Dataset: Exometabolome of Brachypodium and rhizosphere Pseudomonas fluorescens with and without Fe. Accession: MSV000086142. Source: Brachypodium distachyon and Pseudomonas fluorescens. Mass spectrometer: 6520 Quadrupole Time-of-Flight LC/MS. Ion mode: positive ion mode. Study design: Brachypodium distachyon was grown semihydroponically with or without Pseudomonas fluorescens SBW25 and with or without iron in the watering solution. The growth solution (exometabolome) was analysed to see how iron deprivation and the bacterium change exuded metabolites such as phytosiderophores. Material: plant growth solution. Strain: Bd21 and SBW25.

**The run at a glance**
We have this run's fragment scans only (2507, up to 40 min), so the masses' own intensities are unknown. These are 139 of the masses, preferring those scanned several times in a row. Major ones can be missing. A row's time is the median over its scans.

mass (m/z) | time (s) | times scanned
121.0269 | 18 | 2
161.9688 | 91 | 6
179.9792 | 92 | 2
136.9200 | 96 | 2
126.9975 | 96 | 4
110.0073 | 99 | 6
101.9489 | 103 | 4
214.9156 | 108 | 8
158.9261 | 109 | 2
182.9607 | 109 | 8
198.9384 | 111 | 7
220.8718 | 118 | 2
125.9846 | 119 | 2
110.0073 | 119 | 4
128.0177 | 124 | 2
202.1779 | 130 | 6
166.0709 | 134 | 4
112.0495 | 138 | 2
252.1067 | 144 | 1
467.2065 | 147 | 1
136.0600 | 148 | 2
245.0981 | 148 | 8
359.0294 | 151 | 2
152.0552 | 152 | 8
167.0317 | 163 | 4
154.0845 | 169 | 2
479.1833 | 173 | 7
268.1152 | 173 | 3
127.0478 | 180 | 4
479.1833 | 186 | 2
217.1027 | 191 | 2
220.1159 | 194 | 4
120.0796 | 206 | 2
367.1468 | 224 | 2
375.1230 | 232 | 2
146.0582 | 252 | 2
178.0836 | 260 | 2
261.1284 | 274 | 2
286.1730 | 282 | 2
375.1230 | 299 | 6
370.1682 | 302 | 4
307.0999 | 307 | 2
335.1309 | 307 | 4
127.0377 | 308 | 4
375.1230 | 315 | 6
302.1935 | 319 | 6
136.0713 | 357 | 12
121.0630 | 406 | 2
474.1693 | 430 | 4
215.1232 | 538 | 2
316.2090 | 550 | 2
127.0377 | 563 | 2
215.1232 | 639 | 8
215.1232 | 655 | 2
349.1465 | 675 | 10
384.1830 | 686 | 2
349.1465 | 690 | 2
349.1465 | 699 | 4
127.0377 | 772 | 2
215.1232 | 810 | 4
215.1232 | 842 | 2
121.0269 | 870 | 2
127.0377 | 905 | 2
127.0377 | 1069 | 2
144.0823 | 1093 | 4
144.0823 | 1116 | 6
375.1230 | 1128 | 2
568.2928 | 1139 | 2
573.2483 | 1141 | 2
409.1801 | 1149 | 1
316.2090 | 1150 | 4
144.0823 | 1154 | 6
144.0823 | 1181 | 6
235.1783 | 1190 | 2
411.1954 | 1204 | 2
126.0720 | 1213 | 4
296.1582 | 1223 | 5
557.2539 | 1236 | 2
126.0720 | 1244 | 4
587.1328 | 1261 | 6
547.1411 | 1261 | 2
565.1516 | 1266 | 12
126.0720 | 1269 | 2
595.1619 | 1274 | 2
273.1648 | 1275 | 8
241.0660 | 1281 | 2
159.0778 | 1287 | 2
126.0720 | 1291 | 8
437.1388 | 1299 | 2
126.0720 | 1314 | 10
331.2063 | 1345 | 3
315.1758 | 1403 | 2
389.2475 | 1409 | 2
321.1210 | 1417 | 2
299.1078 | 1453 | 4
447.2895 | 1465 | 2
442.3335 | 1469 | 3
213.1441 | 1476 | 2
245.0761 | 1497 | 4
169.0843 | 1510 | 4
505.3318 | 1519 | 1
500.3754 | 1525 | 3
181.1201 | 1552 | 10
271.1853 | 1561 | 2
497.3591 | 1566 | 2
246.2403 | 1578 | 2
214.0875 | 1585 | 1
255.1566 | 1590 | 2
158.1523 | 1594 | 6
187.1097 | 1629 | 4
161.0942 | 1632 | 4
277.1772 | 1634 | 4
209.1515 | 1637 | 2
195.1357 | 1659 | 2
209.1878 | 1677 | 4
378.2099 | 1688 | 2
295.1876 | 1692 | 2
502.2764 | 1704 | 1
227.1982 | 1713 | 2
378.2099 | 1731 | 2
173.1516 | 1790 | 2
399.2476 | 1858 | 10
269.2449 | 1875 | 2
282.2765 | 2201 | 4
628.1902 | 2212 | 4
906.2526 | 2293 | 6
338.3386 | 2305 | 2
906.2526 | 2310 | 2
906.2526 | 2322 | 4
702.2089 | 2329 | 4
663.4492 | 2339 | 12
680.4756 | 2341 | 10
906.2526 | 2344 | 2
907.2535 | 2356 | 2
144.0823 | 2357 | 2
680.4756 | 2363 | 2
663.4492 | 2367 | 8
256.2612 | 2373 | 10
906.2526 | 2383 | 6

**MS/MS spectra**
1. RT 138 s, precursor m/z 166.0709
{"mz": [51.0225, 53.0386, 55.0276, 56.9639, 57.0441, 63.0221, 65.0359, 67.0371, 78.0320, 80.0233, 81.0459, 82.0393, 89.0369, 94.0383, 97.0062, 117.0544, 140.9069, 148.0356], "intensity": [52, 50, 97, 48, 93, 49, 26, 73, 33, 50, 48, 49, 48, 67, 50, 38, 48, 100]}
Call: Ion C6H8N5O+, likely [M+H]+ of C6H7N5O; structure open.

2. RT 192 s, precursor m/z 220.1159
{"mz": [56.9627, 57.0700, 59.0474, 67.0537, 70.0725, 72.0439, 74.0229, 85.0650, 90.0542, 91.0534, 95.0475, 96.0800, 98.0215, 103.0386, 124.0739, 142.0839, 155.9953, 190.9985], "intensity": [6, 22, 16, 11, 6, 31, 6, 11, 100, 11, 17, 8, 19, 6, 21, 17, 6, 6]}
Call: [M+H]+ of C9H17NO5. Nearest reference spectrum pantothenic acid, O=C(NCCC(=O)O)C(O)C(C)(C)CO; the fit is partial, so an isomer is as likely.
Annotated peaks: 57.0700 C4H9+; 67.0537 C5H7+; 72.0439 C3H6NO+; 74.0229 C2H4NO2+; 85.0650 C5H9O+; 90.0542 C3H8NO2+; 95.0475 C6H7O+; 96.0800 C6H10N+; 124.0739 C7H10NO+

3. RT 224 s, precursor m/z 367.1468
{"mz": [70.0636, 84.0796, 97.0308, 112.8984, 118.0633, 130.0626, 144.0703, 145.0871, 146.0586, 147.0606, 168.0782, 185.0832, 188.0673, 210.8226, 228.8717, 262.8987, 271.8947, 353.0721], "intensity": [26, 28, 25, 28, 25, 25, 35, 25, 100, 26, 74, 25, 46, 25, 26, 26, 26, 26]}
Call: Ion C17H23N2O7+, likely [M+H]+ of C17H22N2O7; structure open. This scan alone may not settle the call.
Annotated peaks: 70.0636 C4H8N+; 84.0796 C5H10N+; 118.0633 C8H8N+; 145.0871 C10H11N+•; 146.0586 C9H8NO+; 168.0782 C12H10N+; 185.0832 C12H11NO+•

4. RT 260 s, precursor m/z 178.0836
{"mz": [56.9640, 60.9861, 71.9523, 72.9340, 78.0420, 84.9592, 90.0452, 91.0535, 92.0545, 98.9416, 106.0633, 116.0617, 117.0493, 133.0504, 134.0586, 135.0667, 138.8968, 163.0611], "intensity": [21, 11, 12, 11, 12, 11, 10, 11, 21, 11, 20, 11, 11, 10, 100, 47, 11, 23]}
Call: Ion C10H12NO2+, likely [M+H]+ of C10H11NO2; structure open. This scan alone may not settle the call.
Annotated peaks: 91.0535 C7H7+ loss of C3H5NO2; 106.0633 C7H8N+ loss of C3H4O2; 116.0617 C9H8+•; 134.0586 C8H8NO+ loss of C2H4O; 135.0667 C8H9NO+•; 163.0611 C9H9NO2+•
Candidates for C10H11NO2 [M+H]+, with the chance of each: 15% 6-methoxy-3,4-dihydroisoquinolin-7-ol, COc1cc2c(cc1O)C=NCC2; 85% something else

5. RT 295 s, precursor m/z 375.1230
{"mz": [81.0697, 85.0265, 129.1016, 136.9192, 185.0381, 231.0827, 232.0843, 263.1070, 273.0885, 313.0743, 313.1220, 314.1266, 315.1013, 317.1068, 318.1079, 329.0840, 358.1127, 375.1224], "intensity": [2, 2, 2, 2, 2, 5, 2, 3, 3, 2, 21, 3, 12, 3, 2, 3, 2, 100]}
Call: Ion C14H24NaO10+, likely [M+Na]+ of C14H24O10; structure open. This scan alone may not settle the call.
Annotated peaks: 81.0697 C6H9+; 231.0827 C8H16NaO6+; 263.1070 C9H20NaO7+; 313.1220 C13H22NaO7+ loss of CH2O3; 315.1013 C12H20NaO8+ loss of C2H4O2; 375.1224 C14H24NaO10+ (precursor)
Candidates for C14H24O10 [M+Na]+, with the chance of each: 11% CCOC1OC(COC(=O)CC(C)(O)CC(=O)O)C(O)C(O)C1O; 3% CCOC1OC(CO)C(OC(=O)CC(C)(O)CC(=O)O)C(O)C1O; 86% something else

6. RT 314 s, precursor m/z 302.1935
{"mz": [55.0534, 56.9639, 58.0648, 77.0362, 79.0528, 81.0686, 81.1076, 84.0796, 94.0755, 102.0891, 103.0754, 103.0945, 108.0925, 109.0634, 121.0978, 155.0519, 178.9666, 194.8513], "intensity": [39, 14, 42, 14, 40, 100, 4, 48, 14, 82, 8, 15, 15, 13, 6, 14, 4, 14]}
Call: Ion C15H28NO5+, likely [M+H]+ of C15H27NO5; structure open.
Annotated peaks: 55.0534 C4H7+; 58.0648 C3H8N+; 79.0528 C6H7+; 81.0686 C6H9+; 84.0796 C5H10N+; 103.0754 C5H11O2+; 109.0634 C7H9O+

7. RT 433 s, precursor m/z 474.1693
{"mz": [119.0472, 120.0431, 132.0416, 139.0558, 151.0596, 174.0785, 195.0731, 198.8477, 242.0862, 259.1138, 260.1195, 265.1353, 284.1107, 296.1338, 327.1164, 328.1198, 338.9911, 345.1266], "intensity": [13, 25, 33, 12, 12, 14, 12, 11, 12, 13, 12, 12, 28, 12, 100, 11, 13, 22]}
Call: Ion C20H24N7O7+, likely [M+H]+ of C20H23N7O7; structure open.
Annotated peaks: 120.0431 C7H6NO+; 174.0785 C10H10N2O+•; 242.0862 C8H12N5O4+; 296.1338 C12H18N5O4+; 345.1266 C15H17N6O4+

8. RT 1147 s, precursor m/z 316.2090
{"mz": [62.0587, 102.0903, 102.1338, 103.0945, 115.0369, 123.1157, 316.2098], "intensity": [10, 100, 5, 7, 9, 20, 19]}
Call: Ion C16H30NO5+, likely [M+H]+ of C16H29NO5; structure open. This scan alone may not settle the call.
Annotated peaks: 62.0587 C2H8NO+; 102.0903 C5H12NO+; 123.1157 C9H15+; 316.2098 C16H30NO5+ (precursor)

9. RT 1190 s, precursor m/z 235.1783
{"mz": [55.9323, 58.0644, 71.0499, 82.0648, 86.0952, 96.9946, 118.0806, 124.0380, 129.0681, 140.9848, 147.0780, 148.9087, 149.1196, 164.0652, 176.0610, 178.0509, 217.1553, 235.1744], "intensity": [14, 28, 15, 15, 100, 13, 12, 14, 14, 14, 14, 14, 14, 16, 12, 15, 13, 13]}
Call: Ion C14H23N2O+, likely [M+H]+ of C14H22N2O; structure open.

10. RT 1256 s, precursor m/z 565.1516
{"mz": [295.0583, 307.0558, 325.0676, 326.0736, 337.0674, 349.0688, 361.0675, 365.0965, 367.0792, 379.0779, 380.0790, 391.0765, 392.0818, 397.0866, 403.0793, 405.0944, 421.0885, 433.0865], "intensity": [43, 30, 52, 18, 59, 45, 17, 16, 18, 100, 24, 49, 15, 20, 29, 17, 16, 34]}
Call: Tentative: Isoschaftoside (C26H28O14, [M+H]+), O=c1cc(-c2ccc(O)cc2)oc2c(C3OC(CO)C(O)C(O)C3O)c(O)c(C3OCC(O)C(O)C3O)c(O)c12, or a close isomer. Alternative with the same formula: Schaftoside (O=c1cc(-c2ccc(O)cc2)oc2c(C3OCC(O)C(O)C3O)c(O)c(C3OC(CO)C(O)C(O)C3O)c(O)c12).
Annotated peaks: 295.0583 C17H11O5+; 307.0558 C18H11O5+; 325.0676 C18H13O6+; 337.0674 C19H13O6+; 365.0965 C21H17O6+; 367.0792 C20H15O7+; 397.0866 C21H17O8+; 403.0793 C23H15O7+; 405.0944 C23H17O7+; 421.0885 C23H17O8+; 433.0865 C24H17O8+

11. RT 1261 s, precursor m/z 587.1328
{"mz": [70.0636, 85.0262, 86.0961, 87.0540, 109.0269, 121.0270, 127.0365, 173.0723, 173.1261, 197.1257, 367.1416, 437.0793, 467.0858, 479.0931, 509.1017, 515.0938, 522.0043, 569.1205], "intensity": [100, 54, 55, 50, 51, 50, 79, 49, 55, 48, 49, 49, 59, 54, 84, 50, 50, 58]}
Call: Ion C31H17F2N8O3+; neutral C31H16F2N8O3, RDBE 27; structure open.
Annotated peaks: 109.0269 C6H5O2+; 121.0270 C7H5O2+; 127.0365 C4H5N3O2+•; 569.1205 C31H15F2N8O2+ loss of H2O

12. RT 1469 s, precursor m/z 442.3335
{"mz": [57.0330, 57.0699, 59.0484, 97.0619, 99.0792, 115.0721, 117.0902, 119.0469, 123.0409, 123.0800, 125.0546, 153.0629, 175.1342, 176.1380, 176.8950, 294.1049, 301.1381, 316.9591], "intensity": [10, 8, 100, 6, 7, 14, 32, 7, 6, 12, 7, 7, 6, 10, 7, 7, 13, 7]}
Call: Likely PPG (7), CC(O)COC(C)COC(C)COC(C)COC(C)COC(C)COC(C)CO (C21H44O8, [M+NH4]+).
Annotated peaks: 57.0330 C3H5O+; 57.0699 C4H9+; 59.0484 C3H7O+; 99.0792 C6H11O+; 117.0902 C6H13O2+; 123.0800 C8H11O+
Candidates for C21H44O8 [M+NH4]+, with the chance of each: 83% PPG (7), CC(O)COC(C)COC(C)COC(C)COC(C)COC(C)COC(C)CO; 17% something else

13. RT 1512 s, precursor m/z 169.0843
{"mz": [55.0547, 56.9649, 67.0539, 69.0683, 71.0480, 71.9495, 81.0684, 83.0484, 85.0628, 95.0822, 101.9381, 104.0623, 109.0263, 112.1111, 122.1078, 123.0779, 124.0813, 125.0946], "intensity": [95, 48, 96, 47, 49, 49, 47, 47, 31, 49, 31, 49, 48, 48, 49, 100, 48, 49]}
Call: Ion C9H13O3+, likely [M+H]+ of C9H12O3; structure open.

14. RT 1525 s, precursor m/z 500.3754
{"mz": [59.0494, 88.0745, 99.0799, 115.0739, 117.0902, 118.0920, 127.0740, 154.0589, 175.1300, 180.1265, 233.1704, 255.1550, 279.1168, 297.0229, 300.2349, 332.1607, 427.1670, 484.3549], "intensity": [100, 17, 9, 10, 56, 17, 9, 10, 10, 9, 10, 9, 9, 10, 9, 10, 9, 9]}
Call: Likely PPG (8), CC(O)COC(C)COC(C)COC(C)COC(C)COC(C)COC(C)COC(C)CO (C24H50O9, [M+NH4]+).
Annotated peaks: 59.0494 C3H7O+; 99.0799 C6H11O+; 115.0739 C6H11O2+; 117.0902 C6H13O2+; 127.0740 C7H11O2+
Candidates for C24H50O9 [M+NH4]+, with the chance of each: 84% PPG (8), CC(O)COC(C)COC(C)COC(C)COC(C)COC(C)COC(C)COC(C)CO; 16% something else

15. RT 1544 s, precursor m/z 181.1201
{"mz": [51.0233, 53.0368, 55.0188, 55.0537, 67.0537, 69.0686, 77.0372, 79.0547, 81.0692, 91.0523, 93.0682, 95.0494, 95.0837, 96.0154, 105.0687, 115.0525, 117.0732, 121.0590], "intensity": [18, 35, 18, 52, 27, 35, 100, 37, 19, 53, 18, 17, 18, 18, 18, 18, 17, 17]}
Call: Ion C11H17O2+, likely [M+H]+ of C11H16O2; structure open.
Annotated peaks: 51.0233 C4H3+; 55.0537 C4H7+; 67.0537 C5H7+; 69.0686 C5H9+; 77.0372 C6H5+; 81.0692 C6H9+; 93.0682 C7H9+ loss of C4H8O2; 95.0494 C6H7O+ loss of C5H10O; 95.0837 C7H11+ loss of C4H6O2; 105.0687 C8H9+ loss of C3H8O2; 115.0525 C9H7+
Candidates for C11H16O2 [M+H]+, with the chance of each: 16% Dihydroactinidiolide, CC1(C)CCCC2(C)OC(=O)C=C12; 6% 4-(4-methylpent-3-enyl)-2,3-dihydropyran-6-one, CC(C)=CCCC1=CC(=O)OCC1; 78% something else

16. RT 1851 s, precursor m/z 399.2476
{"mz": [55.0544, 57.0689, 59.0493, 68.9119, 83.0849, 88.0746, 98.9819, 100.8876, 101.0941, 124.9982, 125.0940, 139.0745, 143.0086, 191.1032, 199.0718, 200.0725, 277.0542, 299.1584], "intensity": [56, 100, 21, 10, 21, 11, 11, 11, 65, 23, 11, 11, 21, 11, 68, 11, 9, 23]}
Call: [M+H]+ of C18H39O7P: Tri(butoxyethyl)phosphate, CCCCOCCOP(=O)(OCCOCCCC)OCCOCCCC.
Annotated peaks: 55.0544 C4H7+; 57.0689 C4H9+ (*CCCC); 59.0493 C3H7O+; 83.0849 C6H11+; 124.9982 C2H6O4P+; 125.0940 C8H13O+; 139.0745 C8H11O2+; 143.0086 C2H8O5P+; 199.0718 C6H16O5P+; 299.1584 C12H28O6P+ (*OP(=O)(OCCOCCCC)OCCOCCCC)
Candidates for C18H39O7P [M+H]+, with the chance of each: 93% Tri(butoxyethyl)phosphate, CCCCOCCOP(=O)(OCCOCCCC)OCCOCCCC; 7% something else

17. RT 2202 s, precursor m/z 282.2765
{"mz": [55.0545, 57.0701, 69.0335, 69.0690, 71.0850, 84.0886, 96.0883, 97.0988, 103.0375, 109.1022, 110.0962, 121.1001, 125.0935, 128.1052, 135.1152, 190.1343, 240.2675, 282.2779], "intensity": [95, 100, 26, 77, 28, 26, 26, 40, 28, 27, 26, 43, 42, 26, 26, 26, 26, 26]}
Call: Ion C18H36NO+, likely [M+H]+ of C18H35NO; structure open.
Annotated peaks: 55.0545 C4H7+; 57.0701 C4H9+; 69.0335 C4H5O+; 69.0690 C5H9+; 71.0850 C5H11+; 110.0962 C7H12N+; 121.1001 C9H13+; 128.1052 C7H14NO+; 135.1152 C10H15+; 240.2675 C16H34N+ loss of C2H2O; 282.2779 C18H36NO+ (precursor)

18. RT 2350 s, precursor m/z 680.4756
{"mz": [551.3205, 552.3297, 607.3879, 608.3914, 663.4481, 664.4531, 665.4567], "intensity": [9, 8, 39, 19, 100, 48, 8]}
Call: Tentatively Tris(2,4-di-tert-butylphenyl)phosphate, CC(C)(C)c1ccc(OP(=O)(Oc2ccc(C(C)(C)C)cc2C(C)(C)C)Oc2ccc(C(C)(C)C)cc2C(C)(C)C)c(C(C)(C)C)c1 (C42H63O4P, [M+NH4]+).
Annotated peaks: 551.3205 C34H48O4P+; 607.3879 C38H56O4P+ loss of C4H11N; 663.4481 C42H64O4P+ loss of NH3
Candidates for C42H63O4P [M+NH4]+, with the chance of each: 65% Tris(2,4-di-tert-butylphenyl)phosphate, CC(C)(C)c1ccc(OP(=O)(Oc2ccc(C(C)(C)C)cc2C(C)(C)C)Oc2ccc(C(C)(C)C)cc2C(C)(C)C)c(C(C)(C)C)c1; 35% something else

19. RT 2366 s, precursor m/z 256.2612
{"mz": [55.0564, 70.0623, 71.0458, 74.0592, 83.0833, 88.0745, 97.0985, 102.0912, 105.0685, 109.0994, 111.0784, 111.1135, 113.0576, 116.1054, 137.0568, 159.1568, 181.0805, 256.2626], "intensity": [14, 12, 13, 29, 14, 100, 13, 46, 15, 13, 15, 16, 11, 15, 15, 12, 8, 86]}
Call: Ion C16H34NO+, likely [M+H]+ of C16H33NO; structure open.
Annotated peaks: 74.0592 C3H8NO+; 88.0745 C4H10NO+; 102.0912 C5H12NO+; 109.0994 C8H13+; 116.1054 C6H14NO+; 256.2626 C16H34NO+ (precursor)

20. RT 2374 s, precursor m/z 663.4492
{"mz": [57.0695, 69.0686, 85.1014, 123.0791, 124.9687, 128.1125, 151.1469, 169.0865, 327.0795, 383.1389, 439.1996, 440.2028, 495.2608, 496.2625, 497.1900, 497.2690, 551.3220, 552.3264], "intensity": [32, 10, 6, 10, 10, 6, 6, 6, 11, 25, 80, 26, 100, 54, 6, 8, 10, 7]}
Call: Ion C42H64O4P+, likely [M+H]+ of C42H63O4P; structure open.
Annotated peaks: 57.0695 C4H9+; 69.0686 C5H9+; 85.1014 C6H13+; 123.0791 C8H11O+; 151.1469 C11H19+; 383.1389 C22H24O4P+; 439.1996 C26H32O4P+; 495.2608 C30H40O4P+; 551.3220 C34H48O4P+

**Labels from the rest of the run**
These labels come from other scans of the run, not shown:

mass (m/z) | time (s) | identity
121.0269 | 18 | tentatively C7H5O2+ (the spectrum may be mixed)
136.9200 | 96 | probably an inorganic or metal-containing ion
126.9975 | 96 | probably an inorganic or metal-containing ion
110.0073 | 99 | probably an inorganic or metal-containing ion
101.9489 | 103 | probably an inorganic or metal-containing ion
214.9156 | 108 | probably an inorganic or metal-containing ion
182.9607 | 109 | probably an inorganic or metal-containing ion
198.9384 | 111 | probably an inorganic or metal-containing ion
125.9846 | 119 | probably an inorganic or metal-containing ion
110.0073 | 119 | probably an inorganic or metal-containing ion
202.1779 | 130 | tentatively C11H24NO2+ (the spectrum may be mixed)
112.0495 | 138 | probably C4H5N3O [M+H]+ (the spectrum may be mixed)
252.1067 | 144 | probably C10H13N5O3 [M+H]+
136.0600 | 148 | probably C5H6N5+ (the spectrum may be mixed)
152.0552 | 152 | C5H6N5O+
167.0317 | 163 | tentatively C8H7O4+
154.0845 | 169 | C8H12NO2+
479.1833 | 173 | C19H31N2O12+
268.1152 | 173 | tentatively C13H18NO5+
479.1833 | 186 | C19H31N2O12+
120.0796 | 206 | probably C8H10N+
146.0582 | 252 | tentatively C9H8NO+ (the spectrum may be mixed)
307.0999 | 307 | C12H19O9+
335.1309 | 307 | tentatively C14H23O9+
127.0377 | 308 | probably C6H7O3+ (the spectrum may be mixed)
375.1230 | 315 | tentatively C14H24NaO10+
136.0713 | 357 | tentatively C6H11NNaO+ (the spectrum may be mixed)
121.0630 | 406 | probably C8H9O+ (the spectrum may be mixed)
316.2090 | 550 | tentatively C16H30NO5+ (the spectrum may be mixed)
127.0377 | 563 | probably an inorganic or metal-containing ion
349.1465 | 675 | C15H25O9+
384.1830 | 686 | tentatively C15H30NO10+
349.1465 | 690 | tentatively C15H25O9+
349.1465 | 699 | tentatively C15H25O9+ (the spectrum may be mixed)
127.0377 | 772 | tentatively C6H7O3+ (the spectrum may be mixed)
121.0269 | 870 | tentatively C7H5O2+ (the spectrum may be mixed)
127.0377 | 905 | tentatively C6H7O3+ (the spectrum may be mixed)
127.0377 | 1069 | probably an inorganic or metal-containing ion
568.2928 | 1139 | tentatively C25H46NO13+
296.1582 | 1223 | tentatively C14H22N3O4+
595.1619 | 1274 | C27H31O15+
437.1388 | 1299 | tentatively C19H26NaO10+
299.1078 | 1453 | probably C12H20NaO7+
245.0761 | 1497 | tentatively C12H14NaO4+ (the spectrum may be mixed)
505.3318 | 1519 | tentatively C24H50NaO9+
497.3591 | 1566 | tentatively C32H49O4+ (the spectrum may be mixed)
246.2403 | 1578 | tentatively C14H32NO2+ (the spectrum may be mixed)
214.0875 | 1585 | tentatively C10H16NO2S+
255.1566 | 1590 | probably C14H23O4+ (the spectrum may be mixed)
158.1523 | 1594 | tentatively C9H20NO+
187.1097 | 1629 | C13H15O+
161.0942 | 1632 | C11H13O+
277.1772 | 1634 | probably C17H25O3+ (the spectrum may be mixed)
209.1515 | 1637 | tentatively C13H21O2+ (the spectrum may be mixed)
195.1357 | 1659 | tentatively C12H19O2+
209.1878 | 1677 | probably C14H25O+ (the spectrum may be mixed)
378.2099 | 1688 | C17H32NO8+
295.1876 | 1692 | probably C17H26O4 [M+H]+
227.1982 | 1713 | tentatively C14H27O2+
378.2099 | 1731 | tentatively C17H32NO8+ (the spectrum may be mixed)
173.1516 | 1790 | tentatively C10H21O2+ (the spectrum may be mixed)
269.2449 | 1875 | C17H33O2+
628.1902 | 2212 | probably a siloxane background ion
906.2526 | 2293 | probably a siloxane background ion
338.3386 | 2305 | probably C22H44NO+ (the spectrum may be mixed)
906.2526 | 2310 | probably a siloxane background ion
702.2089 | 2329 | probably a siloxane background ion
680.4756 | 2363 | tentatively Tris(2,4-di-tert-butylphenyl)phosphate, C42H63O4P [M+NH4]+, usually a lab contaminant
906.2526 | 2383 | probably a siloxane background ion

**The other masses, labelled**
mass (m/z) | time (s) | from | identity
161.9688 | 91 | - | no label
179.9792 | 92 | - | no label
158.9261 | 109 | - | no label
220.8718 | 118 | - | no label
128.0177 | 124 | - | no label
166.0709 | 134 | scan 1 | probably C6H7N5O [M+H]+
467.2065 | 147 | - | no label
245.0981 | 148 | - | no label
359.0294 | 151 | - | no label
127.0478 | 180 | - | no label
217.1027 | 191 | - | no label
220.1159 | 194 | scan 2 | tentatively pantothenic acid or an isomer, C9H17NO5 [M+H]+
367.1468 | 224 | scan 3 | probably C17H22N2O7 [M+H]+
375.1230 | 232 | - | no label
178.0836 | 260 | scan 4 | probably C10H11NO2 [M+H]+
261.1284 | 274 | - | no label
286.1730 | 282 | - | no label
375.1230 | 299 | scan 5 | probably C14H24O10 [M+Na]+
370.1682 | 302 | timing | probably [M+NH4]+ of the molecule that gives 375.1230 (C14H24O10)
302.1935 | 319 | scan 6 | probably C15H27NO5 [M+H]+
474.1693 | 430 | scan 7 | probably C20H23N7O7 [M+H]+
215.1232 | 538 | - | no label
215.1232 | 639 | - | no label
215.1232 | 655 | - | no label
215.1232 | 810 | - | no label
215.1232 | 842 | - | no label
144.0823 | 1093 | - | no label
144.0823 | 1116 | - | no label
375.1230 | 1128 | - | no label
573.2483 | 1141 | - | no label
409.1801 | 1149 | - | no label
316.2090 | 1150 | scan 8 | probably C16H29NO5 [M+H]+
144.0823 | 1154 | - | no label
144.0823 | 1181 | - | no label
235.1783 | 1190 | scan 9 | probably C14H22N2O [M+H]+
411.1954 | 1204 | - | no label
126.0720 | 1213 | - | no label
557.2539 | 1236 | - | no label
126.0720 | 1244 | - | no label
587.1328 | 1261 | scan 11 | C31H17F2N8O3+
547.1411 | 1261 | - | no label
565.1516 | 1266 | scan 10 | tentatively Isoschaftoside or an isomer, C26H28O14 [M+H]+
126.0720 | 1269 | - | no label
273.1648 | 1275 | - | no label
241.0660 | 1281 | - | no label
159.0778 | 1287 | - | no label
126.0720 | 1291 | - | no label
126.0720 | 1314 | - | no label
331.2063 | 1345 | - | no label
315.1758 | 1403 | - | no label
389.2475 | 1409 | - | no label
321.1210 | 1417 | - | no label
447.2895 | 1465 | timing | probably [M+Na]+ of the molecule that gives 442.3335 (likely PPG (7)), usually a lab contaminant
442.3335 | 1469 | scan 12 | likely PPG (7), C21H44O8 [M+NH4]+, usually a lab contaminant
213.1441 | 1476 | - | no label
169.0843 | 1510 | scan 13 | probably C9H12O3 [M+H]+
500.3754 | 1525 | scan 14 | likely PPG (8), C24H50O9 [M+NH4]+, usually a lab contaminant
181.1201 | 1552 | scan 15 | probably C11H16O2 [M+H]+
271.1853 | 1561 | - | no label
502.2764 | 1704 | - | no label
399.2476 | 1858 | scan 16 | Tri(butoxyethyl)phosphate, C18H39O7P [M+H]+, usually a lab contaminant
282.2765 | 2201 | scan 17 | probably C18H35NO [M+H]+
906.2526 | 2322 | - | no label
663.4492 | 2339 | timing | probably [M+H]+ of the molecule that gives 680.4756 (tentatively Tris(2,4-di-tert-butylphenyl)phosphate), usually a lab contaminant
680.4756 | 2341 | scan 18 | tentatively Tris(2,4-di-tert-butylphenyl)phosphate, C42H63O4P [M+NH4]+, usually a lab contaminant
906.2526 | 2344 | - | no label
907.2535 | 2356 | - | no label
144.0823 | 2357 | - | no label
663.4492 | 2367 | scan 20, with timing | probably [M+H]+ of the molecule that gives 680.4756 (tentatively Tris(2,4-di-tert-butylphenyl)phosphate), usually a lab contaminant
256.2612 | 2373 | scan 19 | probably C16H33NO [M+H]+

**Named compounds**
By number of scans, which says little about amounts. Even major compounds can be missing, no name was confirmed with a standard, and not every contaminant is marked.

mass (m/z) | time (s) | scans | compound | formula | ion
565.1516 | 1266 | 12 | tentatively Isoschaftoside or an isomer | C26H28O14 | [M+H]+
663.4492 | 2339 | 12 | tentatively Tris(2,4-di-tert-butylphenyl)phosphate, usually a lab contaminant | C42H63O4P | probably [M+H]+
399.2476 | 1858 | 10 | Tri(butoxyethyl)phosphate, usually a lab contaminant | C18H39O7P | [M+H]+
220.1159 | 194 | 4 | tentatively pantothenic acid or an isomer | C9H17NO5 | [M+H]+
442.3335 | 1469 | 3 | likely PPG (7), usually a lab contaminant | C21H44O8 | [M+NH4]+
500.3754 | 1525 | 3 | likely PPG (8), usually a lab contaminant | C24H50O9 | [M+NH4]+